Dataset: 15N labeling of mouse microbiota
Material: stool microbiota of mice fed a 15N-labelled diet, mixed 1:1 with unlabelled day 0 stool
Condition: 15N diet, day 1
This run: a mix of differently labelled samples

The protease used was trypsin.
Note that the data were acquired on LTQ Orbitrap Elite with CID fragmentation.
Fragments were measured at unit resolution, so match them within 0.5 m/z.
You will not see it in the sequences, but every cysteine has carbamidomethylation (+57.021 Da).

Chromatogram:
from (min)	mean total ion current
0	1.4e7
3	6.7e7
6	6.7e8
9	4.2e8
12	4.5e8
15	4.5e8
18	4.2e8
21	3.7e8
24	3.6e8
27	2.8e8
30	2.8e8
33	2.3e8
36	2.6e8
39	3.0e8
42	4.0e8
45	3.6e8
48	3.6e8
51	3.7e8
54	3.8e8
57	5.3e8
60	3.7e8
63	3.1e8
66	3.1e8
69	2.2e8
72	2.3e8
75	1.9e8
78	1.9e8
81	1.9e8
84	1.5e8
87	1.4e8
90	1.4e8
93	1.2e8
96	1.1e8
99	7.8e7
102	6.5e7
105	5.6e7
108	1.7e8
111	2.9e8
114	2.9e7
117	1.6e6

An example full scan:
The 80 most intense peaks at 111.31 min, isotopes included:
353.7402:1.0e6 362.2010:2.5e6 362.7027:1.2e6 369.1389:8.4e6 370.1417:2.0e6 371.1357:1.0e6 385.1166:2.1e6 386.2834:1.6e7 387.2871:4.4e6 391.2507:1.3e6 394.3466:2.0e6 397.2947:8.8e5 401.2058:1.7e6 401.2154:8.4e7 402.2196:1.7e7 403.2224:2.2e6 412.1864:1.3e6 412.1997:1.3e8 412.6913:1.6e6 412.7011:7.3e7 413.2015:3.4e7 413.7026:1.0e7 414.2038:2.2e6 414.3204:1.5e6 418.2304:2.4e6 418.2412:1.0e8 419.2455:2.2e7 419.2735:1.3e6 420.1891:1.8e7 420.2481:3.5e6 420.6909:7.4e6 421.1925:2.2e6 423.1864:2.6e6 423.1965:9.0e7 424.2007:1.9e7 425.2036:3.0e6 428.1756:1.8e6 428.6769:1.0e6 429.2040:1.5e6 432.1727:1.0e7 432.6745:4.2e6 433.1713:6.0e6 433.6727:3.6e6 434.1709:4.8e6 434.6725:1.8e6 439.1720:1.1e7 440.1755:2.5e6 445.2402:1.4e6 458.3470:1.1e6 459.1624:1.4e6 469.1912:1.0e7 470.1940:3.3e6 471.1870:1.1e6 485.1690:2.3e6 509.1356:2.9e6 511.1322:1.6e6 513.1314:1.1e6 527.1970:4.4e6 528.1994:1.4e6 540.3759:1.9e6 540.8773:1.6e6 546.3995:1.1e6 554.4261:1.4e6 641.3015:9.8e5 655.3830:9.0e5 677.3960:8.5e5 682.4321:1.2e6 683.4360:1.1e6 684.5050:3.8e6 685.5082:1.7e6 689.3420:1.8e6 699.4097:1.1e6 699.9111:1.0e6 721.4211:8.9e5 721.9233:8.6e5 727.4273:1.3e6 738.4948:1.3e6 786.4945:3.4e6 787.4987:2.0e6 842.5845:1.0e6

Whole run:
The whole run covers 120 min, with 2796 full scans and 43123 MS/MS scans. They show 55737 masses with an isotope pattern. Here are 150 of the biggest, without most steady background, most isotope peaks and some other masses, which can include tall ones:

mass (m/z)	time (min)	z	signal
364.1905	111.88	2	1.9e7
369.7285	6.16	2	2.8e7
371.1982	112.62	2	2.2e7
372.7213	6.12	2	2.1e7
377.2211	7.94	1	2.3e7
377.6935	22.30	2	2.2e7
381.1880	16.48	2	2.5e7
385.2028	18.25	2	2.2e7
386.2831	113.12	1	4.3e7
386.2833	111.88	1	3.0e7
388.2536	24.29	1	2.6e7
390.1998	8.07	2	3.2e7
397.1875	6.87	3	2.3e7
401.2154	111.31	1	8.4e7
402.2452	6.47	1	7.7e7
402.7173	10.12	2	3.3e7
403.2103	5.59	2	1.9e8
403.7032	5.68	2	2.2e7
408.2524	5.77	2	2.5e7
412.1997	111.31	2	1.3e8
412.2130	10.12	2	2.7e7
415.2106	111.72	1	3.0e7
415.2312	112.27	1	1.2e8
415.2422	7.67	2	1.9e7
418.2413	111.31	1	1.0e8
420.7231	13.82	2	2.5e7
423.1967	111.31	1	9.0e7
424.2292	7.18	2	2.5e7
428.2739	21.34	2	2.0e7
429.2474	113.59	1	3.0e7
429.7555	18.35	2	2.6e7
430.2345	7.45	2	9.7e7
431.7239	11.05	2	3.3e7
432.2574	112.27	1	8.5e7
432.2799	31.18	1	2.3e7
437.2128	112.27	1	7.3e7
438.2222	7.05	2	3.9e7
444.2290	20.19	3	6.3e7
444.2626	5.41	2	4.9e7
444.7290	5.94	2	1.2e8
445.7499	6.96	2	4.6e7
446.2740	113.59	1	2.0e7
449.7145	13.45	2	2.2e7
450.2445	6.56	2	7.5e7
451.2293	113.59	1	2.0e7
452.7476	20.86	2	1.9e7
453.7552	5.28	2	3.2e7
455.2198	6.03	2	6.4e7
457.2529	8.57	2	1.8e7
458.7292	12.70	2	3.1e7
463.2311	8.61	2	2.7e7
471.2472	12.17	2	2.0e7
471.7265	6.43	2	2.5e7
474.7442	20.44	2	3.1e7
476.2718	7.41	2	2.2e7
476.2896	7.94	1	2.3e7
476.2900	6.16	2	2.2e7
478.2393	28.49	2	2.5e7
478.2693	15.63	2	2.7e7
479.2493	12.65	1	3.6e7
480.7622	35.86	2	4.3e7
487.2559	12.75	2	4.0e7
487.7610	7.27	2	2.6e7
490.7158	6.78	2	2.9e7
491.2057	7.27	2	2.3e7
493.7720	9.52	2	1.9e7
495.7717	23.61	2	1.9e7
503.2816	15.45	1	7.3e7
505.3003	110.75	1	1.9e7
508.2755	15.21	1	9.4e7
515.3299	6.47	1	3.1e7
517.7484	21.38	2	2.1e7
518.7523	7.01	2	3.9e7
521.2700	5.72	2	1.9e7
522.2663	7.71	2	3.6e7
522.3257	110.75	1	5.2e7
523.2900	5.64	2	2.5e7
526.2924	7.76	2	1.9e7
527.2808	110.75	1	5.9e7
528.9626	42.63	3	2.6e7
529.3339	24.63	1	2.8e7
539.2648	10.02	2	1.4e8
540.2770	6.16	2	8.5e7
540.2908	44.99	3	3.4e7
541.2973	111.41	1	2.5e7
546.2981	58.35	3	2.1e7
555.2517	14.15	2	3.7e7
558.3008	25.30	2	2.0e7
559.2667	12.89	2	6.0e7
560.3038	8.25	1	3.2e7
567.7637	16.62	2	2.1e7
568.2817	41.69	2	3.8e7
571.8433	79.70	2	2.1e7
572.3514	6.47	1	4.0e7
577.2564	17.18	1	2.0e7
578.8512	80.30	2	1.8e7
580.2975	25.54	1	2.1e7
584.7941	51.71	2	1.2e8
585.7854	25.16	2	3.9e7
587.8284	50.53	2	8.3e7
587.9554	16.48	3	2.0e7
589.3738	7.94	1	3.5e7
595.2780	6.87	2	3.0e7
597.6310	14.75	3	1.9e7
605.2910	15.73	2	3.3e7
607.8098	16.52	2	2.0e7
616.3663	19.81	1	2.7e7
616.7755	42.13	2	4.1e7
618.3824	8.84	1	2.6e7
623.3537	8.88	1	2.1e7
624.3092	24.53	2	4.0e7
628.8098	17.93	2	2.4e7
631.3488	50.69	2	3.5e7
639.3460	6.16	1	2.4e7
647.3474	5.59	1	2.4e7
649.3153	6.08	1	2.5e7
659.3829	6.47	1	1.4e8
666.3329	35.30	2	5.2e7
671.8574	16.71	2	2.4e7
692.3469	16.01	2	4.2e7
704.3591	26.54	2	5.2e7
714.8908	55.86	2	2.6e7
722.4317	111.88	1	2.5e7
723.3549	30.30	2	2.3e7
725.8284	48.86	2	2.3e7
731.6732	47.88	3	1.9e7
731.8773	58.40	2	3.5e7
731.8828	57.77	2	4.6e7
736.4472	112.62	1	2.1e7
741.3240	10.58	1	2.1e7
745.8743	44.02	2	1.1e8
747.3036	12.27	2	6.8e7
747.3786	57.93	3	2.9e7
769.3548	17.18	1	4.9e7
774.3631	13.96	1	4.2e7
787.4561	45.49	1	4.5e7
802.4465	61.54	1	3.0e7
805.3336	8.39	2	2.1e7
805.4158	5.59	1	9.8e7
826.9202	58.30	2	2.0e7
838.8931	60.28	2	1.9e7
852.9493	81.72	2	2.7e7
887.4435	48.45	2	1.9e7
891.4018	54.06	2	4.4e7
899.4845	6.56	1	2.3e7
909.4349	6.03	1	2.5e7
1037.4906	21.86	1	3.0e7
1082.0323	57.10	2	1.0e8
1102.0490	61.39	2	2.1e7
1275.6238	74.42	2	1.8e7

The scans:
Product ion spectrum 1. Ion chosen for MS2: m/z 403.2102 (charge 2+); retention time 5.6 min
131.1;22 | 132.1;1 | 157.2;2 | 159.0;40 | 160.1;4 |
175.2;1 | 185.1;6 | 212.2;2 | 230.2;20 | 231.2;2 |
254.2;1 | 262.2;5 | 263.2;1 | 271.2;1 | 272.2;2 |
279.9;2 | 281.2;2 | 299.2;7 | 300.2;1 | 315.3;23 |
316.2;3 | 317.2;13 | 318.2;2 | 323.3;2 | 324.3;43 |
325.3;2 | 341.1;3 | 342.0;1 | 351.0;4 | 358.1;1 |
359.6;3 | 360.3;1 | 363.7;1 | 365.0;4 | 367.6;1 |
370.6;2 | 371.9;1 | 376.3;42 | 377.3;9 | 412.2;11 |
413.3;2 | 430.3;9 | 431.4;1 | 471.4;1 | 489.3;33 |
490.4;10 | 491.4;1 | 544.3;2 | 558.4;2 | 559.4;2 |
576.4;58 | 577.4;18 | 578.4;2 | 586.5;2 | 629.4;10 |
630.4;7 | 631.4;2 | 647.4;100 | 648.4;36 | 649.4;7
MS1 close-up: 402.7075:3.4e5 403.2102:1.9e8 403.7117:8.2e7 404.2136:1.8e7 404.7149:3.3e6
Match: SAASLNSR 0.90
Interpreted peaks: a(2) at 131.1 | b(2) at 159.0 | b(3) at 230.2 | y(2) at 262.2 | b(4)-H2O at 299.2 | y(6)-H2O^2+ at 315.3 | b(4) at 317.2 | y(6)^2+ at 324.3 | y(3) at 376.3 | y(3) isotope at 377.3 | b(5)-H2O at 412.2 | b(5)-H2O isotope at 413.3 | b(5) at 430.3 | b(5) isotope at 431.4 | y(4) at 489.3 | y(4) isotope at 490.4 | y(5)-H2O at 558.4 | y(5) at 576.4 | y(5) isotope at 577.4 | y(6)-H2O at 629.4 | y(6) at 647.4 | y(6) isotope at 648.4

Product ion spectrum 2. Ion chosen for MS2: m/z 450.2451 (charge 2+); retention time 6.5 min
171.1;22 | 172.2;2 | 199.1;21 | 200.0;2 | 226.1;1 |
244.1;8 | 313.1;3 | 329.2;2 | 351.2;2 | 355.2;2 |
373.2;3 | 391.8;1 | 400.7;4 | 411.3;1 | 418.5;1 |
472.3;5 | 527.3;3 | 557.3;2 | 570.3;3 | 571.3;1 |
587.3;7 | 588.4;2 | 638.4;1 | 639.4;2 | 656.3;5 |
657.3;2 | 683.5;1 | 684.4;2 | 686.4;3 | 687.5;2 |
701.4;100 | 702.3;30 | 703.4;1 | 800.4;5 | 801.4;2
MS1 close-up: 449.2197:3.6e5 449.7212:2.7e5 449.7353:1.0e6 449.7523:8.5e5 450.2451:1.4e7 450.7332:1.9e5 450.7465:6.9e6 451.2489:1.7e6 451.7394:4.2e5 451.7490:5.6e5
Match: VVNDVEPK 0.99
Interpreted peaks: a(2) at 171.1 | b(2) at 199.1 | y(2) at 244.1 | b(3) at 313.1 | y(3)-H2O at 355.2 | y(3) at 373.2 | y(7)^2+ at 400.7 | y(4) at 472.3 | b(5) at 527.3 | y(5)-NH3 at 570.3 | y(5) at 587.3 | y(5) isotope at 588.4 | b(6)-NH3 at 639.4 | b(6) at 656.3 | b(6) isotope at 657.3 | y(6)-NH3 at 684.4 | y(6) at 701.4 | y(6) isotope at 702.3 | y(7) at 800.4 | y(7) isotope at 801.4

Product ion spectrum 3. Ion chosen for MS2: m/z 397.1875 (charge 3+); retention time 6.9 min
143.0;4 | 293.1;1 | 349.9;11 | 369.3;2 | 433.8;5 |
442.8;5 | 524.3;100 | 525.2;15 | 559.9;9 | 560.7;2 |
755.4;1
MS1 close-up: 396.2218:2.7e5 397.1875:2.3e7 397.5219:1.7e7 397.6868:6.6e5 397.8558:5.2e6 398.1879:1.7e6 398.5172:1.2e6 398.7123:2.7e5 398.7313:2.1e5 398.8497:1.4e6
Match: AAYEEAEHAAK 0.90
Interpreted peaks: b(2) at 143.0 | y(9)^3+ at 349.9 | y(7)-H2O^2+ at 369.3 | y(8)-H2O^2+ at 433.8 | y(9)^2+ at 524.3 | y(10)^2+ at 559.9 | y(7) at 755.4

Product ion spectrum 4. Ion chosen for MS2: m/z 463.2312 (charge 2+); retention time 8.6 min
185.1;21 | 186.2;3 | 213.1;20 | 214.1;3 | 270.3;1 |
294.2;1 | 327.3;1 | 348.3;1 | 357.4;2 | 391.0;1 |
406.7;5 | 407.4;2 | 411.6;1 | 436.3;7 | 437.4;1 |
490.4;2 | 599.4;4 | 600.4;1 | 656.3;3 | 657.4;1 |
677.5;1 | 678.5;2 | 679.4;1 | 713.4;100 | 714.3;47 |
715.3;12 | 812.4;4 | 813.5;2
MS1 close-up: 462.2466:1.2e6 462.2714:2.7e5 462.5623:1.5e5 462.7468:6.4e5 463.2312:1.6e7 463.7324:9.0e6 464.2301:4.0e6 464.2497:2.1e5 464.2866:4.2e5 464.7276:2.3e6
Match: IVGGYTCR 0.99
Interpreted peaks: a(2) at 185.1 | b(2) at 213.1 | b(4) at 327.3 | y(7)^2+ at 406.7 | y(3) at 436.3 | y(3) isotope at 437.4 | b(5) at 490.4 | y(4) at 599.4 | y(4) isotope at 600.4 | y(5) at 656.3 | y(5) isotope at 657.4 | y(6) at 713.4 | y(6) isotope at 714.3 | y(7) at 812.4 | y(7) isotope at 813.5

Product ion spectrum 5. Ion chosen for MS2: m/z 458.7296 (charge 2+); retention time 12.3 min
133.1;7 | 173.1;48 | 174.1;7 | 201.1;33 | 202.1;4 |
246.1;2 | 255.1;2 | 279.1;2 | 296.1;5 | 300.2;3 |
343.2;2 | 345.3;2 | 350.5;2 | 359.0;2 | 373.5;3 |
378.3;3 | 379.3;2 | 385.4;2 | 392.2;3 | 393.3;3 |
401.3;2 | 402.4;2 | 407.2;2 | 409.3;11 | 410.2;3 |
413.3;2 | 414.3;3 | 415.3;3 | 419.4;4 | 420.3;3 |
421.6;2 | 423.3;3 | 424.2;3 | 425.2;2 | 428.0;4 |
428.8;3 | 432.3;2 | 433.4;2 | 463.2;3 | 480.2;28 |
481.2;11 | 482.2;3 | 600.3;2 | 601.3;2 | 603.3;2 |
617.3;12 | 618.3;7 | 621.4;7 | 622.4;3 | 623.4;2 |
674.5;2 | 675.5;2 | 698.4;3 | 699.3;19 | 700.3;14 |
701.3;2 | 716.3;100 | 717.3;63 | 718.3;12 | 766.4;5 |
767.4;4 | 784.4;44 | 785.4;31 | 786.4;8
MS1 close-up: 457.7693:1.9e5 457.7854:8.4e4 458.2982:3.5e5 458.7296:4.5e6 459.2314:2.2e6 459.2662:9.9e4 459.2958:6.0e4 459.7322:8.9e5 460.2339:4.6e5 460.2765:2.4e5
Match: SIVHPSYN 0.99
Interpreted peaks: y(1) at 133.1 | a(2) at 173.1 | b(2) at 201.1 | y(2) at 296.1 | b(3) at 300.2 | a(4) at 409.3 | y(4)-NH3 at 463.2 | y(4) at 480.2 | y(4) isotope at 481.2 | y(5)-NH3 at 600.3 | y(5) at 617.3 | b(6) at 621.4 | b(6) isotope at 622.4 | y(6)-H2O at 698.4 | y(6)-NH3 at 699.3 | y(6) at 716.3 | b(7)-H2O at 766.4 | b(7) at 784.4

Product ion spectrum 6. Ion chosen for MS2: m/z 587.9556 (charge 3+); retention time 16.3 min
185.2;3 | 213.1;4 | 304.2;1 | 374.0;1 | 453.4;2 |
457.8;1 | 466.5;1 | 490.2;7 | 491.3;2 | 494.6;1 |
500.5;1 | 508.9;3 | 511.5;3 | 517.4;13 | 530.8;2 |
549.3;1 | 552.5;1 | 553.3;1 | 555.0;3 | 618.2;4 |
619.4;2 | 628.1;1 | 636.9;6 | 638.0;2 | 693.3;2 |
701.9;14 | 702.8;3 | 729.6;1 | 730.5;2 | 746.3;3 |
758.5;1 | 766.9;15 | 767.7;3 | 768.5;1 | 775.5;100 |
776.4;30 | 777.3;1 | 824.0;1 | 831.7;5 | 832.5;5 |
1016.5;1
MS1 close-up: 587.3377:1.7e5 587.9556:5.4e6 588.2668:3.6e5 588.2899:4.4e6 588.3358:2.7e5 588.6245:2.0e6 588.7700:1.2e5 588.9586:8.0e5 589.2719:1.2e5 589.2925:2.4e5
Match: VLFGREEGQQQGEER 0.99
Interpreted peaks: a(2) at 185.2 | b(2) at 213.1 | y(4) at 490.2 | y(4) isotope at 491.3 | b(9)^2+ at 508.9 | y(13)^3+ at 517.4 | y(14)^3+ at 555.0 | y(5) at 618.2 | y(5) isotope at 619.4 | b(11)^2+ at 636.9 | y(12)^2+ at 701.9 | y(6) at 746.3 | y(13)^2+ at 775.5

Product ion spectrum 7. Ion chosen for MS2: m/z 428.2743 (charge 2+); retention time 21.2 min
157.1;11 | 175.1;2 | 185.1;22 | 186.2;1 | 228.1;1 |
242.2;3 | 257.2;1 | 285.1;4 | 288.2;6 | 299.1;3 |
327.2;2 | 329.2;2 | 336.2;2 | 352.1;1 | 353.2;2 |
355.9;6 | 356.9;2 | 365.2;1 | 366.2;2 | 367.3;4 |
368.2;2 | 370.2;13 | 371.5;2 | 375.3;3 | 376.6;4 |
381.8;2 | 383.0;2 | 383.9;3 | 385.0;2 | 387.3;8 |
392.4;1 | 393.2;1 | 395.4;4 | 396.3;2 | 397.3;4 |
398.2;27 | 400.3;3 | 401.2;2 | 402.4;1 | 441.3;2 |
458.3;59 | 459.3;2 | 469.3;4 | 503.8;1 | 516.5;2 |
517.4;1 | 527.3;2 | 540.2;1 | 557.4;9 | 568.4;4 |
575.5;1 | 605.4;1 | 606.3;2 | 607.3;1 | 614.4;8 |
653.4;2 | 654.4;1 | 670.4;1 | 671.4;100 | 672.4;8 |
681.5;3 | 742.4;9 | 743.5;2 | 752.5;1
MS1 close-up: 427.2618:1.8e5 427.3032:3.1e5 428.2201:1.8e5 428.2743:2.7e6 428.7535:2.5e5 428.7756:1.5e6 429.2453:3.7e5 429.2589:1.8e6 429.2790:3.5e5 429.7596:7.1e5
Match: LAGGVAVIR 0.99
Interpreted peaks: a(2) or y(1)-H2O at 157.1 | b(2) at 185.1 | b(3) at 242.2 | y(2) at 288.2 | b(4) at 299.1 | y(3)-NH3 or a(5) at 370.2 | y(3) at 387.3 | b(5) at 398.2 | y(4) at 458.3 | y(4) isotope at 459.3 | b(6) at 469.3 | y(5) at 557.4 | b(7) at 568.4 | y(6) at 614.4 | y(7) at 671.4 | y(7) isotope at 672.4 | b(8) at 681.5 | y(8) at 742.4 | y(8) isotope at 743.5

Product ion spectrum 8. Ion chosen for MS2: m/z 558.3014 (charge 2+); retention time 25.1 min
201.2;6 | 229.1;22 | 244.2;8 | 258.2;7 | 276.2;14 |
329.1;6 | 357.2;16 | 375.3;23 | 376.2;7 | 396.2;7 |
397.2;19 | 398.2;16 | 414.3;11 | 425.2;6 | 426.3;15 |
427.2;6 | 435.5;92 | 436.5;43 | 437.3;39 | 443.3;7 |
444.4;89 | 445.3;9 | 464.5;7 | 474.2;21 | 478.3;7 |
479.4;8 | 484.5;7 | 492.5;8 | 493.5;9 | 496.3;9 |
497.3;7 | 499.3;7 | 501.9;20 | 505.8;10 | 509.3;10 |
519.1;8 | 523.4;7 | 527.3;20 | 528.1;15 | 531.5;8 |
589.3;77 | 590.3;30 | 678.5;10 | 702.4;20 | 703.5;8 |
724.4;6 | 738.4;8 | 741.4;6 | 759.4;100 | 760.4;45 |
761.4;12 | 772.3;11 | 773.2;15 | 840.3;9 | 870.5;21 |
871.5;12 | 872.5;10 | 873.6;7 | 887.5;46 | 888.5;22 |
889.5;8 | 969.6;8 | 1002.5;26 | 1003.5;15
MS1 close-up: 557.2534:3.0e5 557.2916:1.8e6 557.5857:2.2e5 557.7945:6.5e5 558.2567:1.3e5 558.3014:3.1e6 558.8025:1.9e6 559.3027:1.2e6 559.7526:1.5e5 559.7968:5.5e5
Match: IDQGIDVVEK 0.99
Interpreted peaks: a(2) at 201.2 | b(2) at 229.1 | y(2)-H2O at 258.2 | y(2) at 276.2 | a(3) at 329.1 | b(3) at 357.2 | y(3) at 375.3 | y(3) isotope at 376.2 | b(4)-H2O at 396.2 | b(4)-NH3 at 397.2 | b(4) at 414.3 | y(8)^2+ at 444.4 | y(4) at 474.2 | a(5) at 499.3 | y(9)^2+ at 501.9 | b(5)-H2O at 509.3 | b(5) at 527.3 | y(5) at 589.3 | y(5) isotope at 590.3 | y(6) at 702.4 | y(6) isotope at 703.5 | b(7)-NH3 at 724.4 | y(7) at 759.4 | y(7) isotope at 760.4 | y(8)-NH3 at 870.5 | y(8)-NH3 isotope at 871.5 | y(8) at 887.5 | y(8) isotope at 888.5 | b(9) at 969.6 | y(9) at 1002.5 | y(9) isotope at 1003.5

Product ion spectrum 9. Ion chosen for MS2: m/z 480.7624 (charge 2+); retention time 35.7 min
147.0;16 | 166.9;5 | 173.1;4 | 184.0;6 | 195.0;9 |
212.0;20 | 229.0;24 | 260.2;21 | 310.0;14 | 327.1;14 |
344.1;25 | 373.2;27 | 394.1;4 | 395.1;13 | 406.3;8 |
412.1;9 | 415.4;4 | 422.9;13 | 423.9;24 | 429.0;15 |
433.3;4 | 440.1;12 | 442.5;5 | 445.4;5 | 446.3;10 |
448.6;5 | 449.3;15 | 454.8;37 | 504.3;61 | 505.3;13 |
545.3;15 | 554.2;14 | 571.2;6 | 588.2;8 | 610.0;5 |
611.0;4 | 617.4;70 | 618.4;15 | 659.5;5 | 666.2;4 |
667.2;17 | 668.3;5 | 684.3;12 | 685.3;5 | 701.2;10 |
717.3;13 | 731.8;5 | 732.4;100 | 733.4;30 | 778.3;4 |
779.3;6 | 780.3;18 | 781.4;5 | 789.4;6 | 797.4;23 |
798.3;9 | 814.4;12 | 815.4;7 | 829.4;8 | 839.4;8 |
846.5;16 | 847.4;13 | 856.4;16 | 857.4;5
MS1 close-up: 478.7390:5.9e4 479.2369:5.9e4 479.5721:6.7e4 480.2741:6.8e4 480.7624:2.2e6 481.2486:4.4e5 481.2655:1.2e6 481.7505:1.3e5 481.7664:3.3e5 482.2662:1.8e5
Match: NNDIMLIK 0.85; NNDIMLLK 0.15
Interpreted peaks under the best match: y(1) at 147.0 | b(2)-NH3 at 212.0 | b(2) at 229.0 | y(2) at 260.2 | b(3)-NH3 at 327.1 | b(3) at 344.1 | y(3) at 373.2 | y(7)^2+ at 423.9 | b(4)-NH3 at 440.1 | y(4) at 504.3 | y(4) isotope at 505.3 | b(5)-NH3 at 571.2 | b(5) at 588.2 | y(5) at 617.4 | y(5) isotope at 618.4 | b(6)-NH3 at 684.3 | b(6)-NH3 isotope at 685.3 | b(6) at 701.2 | y(6) at 732.4 | y(6) isotope at 733.4 | b(7)-NH3 at 797.4 | b(7)-NH3 isotope at 798.3 | b(7) at 814.4 | b(7) isotope at 815.4 | y(7)-NH3 at 829.4 | y(7) at 846.5

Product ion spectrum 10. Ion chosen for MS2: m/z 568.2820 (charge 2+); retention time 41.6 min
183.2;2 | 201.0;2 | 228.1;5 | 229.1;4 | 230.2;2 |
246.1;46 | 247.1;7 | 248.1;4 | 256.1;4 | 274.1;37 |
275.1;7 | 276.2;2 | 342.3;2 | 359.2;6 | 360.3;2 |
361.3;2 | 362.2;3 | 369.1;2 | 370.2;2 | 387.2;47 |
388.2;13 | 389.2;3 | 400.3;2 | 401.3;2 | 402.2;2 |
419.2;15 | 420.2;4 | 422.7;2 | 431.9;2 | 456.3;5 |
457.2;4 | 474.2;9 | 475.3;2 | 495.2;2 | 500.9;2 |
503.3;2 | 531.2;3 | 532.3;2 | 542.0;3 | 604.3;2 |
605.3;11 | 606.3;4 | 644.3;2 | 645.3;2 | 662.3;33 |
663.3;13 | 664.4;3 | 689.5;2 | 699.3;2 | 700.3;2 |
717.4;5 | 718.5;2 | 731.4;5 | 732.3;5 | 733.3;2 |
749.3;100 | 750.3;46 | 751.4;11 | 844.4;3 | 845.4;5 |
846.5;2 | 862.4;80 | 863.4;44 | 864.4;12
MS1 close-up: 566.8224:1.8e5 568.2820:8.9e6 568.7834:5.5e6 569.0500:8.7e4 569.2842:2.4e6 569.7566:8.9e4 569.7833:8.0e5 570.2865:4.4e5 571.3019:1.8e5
Match: CLISGWGNTK 0.99
Interpreted peaks: a(2) at 246.1 | b(2)-H2O at 256.1 | b(2) at 274.1 | a(3) at 359.2 | y(3) at 362.2 | b(3)-H2O at 369.1 | b(3) at 387.2 | b(3) isotope at 388.2 | y(4)-NH3 at 402.2 | y(4) at 419.2 | y(4) isotope at 420.2 | b(4)-H2O at 456.3 | b(4) at 474.2 | b(4) isotope at 475.3 | b(5) at 531.2 | y(5) at 605.3 | y(5) isotope at 606.3 | y(6) at 662.3 | y(6) isotope at 663.3 | b(6)-H2O at 699.3 | b(6) at 717.4 | b(6) isotope at 718.5 | y(7)-H2O at 731.4 | y(7)-NH3 at 732.3 | y(7)-NH3 isotope at 733.3 | y(7) at 749.3 | y(7) isotope at 750.3 | y(8)-H2O at 844.4 | y(8)-NH3 at 845.4 | y(8)-NH3 isotope at 846.5 | y(8) at 862.4 | y(8) isotope at 863.4

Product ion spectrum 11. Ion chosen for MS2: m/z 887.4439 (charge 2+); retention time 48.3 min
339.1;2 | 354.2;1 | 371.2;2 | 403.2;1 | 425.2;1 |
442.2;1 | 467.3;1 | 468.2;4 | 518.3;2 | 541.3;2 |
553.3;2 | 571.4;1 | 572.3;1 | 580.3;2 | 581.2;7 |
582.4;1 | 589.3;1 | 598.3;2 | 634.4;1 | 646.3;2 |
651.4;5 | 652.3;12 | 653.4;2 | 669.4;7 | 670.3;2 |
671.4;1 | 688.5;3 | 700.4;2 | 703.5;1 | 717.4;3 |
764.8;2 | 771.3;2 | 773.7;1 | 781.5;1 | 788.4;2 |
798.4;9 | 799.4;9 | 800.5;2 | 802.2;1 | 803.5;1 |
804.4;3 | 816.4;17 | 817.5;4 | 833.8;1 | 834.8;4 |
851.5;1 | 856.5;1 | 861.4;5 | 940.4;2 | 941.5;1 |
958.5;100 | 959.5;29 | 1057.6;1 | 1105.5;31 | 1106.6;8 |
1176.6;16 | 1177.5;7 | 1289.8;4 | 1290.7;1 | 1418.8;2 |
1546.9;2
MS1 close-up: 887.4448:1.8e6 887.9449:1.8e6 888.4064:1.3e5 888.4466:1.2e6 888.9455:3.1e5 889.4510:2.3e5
Match: QVQELAFPGSAQDVER 0.99
Interpreted peaks: b(4)-NH3 at 468.2 | y(4) at 518.3 | y(10)^2+ at 553.3 | b(5)-NH3 at 581.2 | b(5)-NH3 isotope at 582.4 | b(5) at 598.3 | y(5) at 646.3 | b(6)-H2O at 651.4 | b(6)-NH3 at 652.3 | b(6)-NH3 isotope at 653.4 | b(6) at 669.4 | b(6) isotope at 670.3 | y(6) at 717.4 | b(7)-H2O at 798.4 | b(7)-NH3 at 799.4 | b(7)-NH3 isotope at 800.5 | y(7) at 804.4 | b(7) at 816.4 | b(7) isotope at 817.5 | y(8) at 861.4 | y(9) at 958.5 | y(9) isotope at 959.5 | y(10) at 1105.5 | y(10) isotope at 1106.6 | y(11) at 1176.6 | y(11) isotope at 1177.5 | y(12) at 1289.8 | y(12) isotope at 1290.7 | y(13) at 1418.8 | y(14) at 1546.9

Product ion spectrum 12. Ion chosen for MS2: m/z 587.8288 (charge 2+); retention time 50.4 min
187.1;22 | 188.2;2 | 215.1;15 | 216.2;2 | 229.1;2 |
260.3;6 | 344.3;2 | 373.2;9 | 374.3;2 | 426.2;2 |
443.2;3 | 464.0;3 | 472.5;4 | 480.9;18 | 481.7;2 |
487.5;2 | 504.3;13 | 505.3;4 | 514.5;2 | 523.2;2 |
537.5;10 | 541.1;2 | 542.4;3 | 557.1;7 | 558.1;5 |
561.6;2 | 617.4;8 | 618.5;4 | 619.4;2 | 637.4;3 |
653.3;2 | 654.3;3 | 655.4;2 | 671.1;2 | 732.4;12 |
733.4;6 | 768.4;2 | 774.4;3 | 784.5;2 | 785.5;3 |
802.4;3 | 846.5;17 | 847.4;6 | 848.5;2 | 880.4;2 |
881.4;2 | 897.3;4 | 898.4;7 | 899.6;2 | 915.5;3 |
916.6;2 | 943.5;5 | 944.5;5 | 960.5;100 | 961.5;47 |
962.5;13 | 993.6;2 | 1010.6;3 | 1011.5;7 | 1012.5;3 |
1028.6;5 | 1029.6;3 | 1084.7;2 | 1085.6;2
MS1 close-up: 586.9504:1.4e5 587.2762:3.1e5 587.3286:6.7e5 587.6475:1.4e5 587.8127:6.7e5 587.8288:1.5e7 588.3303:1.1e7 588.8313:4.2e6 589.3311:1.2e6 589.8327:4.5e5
Against scan 9, this peptide measures about 214.13 Da heavier. Recurring here: that scan's y(2), y(3), y(4), y(5), y(6) and y(7). Shifted by that mass: that scan's b(2) to 443.2 (b(4) here), b(5) to 802.4 (b(7) here), b(6) to 915.5 (b(8) here), b(7) to 1028.6 (b(9) here).
Match: TLNNDIMLIK 0.99
Interpreted peaks: a(2) at 187.1 | b(2) at 215.1 | y(2) at 260.3 | y(3) at 373.2 | y(3) isotope at 374.3 | b(4) at 443.2 | y(8)^2+ at 480.9 | y(4) at 504.3 | y(4) isotope at 505.3 | y(9)^2+ at 537.5 | y(5) at 617.4 | y(5) isotope at 618.5 | b(6)-H2O at 653.3 | b(6)-NH3 at 654.3 | y(6) at 732.4 | y(6) isotope at 733.4 | a(7) at 774.4 | b(7)-H2O at 784.5 | b(7) at 802.4 | y(7) at 846.5 | y(7) isotope at 847.4 | b(8)-NH3 at 898.4 | b(8)-NH3 isotope at 899.6 | b(8) at 915.5 | b(8) isotope at 916.6 | y(8)-NH3 at 943.5 | y(8) at 960.5 | y(8) isotope at 961.5 | b(9)-H2O at 1010.6 | b(9)-NH3 at 1011.5 | b(9)-NH3 isotope at 1012.5 | b(9) at 1028.6 | b(9) isotope at 1029.6

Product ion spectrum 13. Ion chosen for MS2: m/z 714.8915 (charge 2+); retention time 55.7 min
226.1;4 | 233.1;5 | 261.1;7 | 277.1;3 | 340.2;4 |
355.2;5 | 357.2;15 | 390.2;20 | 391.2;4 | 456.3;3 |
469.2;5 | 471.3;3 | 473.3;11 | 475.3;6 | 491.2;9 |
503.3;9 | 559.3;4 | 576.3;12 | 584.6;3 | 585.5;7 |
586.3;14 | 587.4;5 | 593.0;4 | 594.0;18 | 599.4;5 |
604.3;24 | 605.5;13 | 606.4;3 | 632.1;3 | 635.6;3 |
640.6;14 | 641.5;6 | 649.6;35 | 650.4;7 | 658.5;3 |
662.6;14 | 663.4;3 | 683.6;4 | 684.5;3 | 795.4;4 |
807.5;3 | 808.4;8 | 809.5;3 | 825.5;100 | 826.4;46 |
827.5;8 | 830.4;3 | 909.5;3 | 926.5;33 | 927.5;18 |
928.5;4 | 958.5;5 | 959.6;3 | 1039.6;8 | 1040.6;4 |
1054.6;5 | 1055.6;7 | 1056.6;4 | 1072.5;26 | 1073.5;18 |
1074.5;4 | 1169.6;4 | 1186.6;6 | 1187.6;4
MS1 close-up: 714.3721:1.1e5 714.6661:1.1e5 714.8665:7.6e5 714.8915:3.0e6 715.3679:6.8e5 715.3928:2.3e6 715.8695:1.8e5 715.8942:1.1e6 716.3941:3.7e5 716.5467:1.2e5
Match: LFEITPEKNPQL 0.99
Interpreted peaks: a(2) at 233.1 | b(2) at 261.1 | y(3)-NH3 at 340.2 | y(3) at 357.2 | b(3) at 390.2 | b(3) isotope at 391.2 | y(4) at 471.3 | a(4) at 475.3 | b(4) at 503.3 | a(5) at 576.3 | b(5)-H2O at 586.3 | b(5)-H2O isotope at 587.4 | y(5) at 599.4 | b(5) at 604.3 | b(5) isotope at 605.5 | b(11)^2+ or y(11)-H2O^2+ at 649.6 | y(11)^2+ at 658.5 | y(7)-H2O at 807.5 | y(7)-NH3 at 808.4 | y(7)-NH3 isotope at 809.5 | y(7) at 825.5 | y(7) isotope at 826.4 | b(7) at 830.4 | y(8)-NH3 at 909.5 | y(8) at 926.5 | y(8) isotope at 927.5 | b(8) at 958.5 | b(8) isotope at 959.6 | y(9) at 1039.6 | y(9) isotope at 1040.6 | b(9)-H2O at 1054.6 | b(9)-NH3 at 1055.6 | b(9)-NH3 isotope at 1056.6 | b(9) at 1072.5 | b(9) isotope at 1073.5 | b(10) at 1169.6

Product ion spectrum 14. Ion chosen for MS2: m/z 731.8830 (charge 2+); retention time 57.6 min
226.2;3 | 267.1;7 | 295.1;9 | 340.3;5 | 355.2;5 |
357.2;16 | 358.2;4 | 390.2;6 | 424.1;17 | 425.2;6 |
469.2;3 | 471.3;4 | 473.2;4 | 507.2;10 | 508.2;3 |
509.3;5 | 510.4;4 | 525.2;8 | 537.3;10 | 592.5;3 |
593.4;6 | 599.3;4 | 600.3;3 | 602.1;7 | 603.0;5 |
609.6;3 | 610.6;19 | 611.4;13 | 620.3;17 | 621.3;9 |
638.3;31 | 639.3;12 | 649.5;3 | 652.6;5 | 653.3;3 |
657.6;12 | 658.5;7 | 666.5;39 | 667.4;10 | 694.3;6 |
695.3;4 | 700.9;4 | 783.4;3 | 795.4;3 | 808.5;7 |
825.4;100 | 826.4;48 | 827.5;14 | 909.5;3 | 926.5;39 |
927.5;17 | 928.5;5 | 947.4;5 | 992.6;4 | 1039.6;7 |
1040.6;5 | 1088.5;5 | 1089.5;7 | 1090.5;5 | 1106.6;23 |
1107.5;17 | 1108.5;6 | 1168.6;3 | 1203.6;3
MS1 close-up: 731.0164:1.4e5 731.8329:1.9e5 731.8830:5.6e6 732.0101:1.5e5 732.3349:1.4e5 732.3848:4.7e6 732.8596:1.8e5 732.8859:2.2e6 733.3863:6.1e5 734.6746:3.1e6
Match: FFEITPEKNPQL 0.99
Interpreted peaks: a(2) at 267.1 | b(2) at 295.1 | y(3)-NH3 at 340.3 | y(3) at 357.2 | y(3) isotope at 358.2 | b(3) at 424.1 | b(3) isotope at 425.2 | y(4) at 471.3 | a(4) at 509.3 | b(4) at 537.3 | y(5) at 599.3 | b(5)-H2O at 620.3 | b(5)-H2O isotope at 621.3 | b(5) at 638.3 | b(5) isotope at 639.3 | b(11)^2+ at 666.5 | y(7)-NH3 at 808.5 | y(7) at 825.4 | y(7) isotope at 826.4 | y(8)-NH3 at 909.5 | y(8) at 926.5 | y(8) isotope at 927.5 | b(8) at 992.6 | y(9) at 1039.6 | y(9) isotope at 1040.6 | b(9)-H2O at 1088.5 | b(9)-NH3 at 1089.5 | b(9)-NH3 isotope at 1090.5 | b(9) at 1106.6 | b(9) isotope at 1107.5 | y(10) at 1168.6 | b(10) at 1203.6

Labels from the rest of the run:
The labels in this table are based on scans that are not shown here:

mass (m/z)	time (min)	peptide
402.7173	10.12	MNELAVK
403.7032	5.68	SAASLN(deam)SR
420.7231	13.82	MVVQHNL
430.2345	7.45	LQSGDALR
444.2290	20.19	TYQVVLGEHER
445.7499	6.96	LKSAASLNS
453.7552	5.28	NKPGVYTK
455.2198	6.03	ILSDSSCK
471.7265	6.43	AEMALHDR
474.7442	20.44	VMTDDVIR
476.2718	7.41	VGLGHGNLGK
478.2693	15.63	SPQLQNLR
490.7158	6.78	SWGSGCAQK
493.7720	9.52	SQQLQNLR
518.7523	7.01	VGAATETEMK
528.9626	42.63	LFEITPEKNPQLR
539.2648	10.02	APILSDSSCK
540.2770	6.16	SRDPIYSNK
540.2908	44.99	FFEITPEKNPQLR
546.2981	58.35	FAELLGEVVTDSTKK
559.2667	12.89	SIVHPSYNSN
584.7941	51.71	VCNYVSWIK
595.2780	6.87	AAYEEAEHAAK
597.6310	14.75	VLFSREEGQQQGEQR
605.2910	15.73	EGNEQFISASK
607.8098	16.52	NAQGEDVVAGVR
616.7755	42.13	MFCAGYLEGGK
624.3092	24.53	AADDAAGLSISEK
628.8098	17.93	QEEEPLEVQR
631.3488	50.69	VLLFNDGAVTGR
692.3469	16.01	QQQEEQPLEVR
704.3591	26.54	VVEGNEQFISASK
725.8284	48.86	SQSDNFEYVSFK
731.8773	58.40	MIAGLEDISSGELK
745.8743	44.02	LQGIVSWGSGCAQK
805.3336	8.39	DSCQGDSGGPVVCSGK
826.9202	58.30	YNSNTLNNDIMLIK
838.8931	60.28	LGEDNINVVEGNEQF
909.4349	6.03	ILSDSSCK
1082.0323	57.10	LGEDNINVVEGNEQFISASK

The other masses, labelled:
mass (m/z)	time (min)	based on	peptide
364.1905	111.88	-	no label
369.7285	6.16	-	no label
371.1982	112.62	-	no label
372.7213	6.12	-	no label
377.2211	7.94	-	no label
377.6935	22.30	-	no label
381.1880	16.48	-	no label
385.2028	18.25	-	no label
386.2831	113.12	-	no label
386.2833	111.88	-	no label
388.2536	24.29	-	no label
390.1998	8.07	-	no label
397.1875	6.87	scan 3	AAYEEAEHAAK
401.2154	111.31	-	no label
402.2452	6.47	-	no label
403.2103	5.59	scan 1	SAASLNSR
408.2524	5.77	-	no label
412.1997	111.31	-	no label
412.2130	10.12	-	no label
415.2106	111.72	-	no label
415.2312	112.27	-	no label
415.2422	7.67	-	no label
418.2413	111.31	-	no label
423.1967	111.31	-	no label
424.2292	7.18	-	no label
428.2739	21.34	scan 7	LAGGVAVIR
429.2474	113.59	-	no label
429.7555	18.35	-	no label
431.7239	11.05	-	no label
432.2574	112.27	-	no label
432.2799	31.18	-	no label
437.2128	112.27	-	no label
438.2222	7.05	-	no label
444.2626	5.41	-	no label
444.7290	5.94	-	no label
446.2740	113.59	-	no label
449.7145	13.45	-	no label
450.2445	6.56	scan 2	VVNDVEPK
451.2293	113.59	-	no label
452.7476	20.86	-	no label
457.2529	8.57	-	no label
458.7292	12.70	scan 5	SIVHPSYN
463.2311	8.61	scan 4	IVGGYTCR
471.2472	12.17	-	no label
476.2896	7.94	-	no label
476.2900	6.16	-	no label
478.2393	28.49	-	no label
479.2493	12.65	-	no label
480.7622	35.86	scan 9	NNDIMLIK
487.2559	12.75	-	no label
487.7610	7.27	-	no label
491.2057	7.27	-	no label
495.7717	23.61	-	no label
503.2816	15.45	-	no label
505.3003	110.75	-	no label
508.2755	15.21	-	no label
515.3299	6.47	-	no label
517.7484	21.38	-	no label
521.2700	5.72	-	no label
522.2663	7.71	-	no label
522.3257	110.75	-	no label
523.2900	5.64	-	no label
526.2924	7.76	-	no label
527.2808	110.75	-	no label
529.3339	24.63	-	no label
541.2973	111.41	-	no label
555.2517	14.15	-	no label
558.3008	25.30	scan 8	IDQGIDVVEK
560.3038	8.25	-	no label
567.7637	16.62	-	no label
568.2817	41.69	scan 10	CLISGWGNTK
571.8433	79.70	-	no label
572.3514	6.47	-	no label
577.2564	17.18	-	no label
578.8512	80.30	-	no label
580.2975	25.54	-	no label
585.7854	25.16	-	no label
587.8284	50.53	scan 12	TLNNDIMLIK
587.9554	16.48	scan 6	VLFGREEGQQQGEER
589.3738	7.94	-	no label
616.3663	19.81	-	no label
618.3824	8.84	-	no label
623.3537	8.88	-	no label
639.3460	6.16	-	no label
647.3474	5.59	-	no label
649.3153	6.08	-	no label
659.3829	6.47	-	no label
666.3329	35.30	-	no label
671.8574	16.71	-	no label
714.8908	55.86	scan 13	LFEITPEKNPQL
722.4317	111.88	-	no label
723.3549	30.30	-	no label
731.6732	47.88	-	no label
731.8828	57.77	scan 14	FFEITPEKNPQL
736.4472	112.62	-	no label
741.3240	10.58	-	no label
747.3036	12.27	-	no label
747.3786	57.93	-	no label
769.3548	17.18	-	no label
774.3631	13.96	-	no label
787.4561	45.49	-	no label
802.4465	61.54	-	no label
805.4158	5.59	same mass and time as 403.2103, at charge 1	SAASLNSR
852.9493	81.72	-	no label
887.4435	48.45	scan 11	QVQELAFPGSAQDVER
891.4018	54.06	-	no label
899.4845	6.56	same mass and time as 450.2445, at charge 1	VVNDVEPK
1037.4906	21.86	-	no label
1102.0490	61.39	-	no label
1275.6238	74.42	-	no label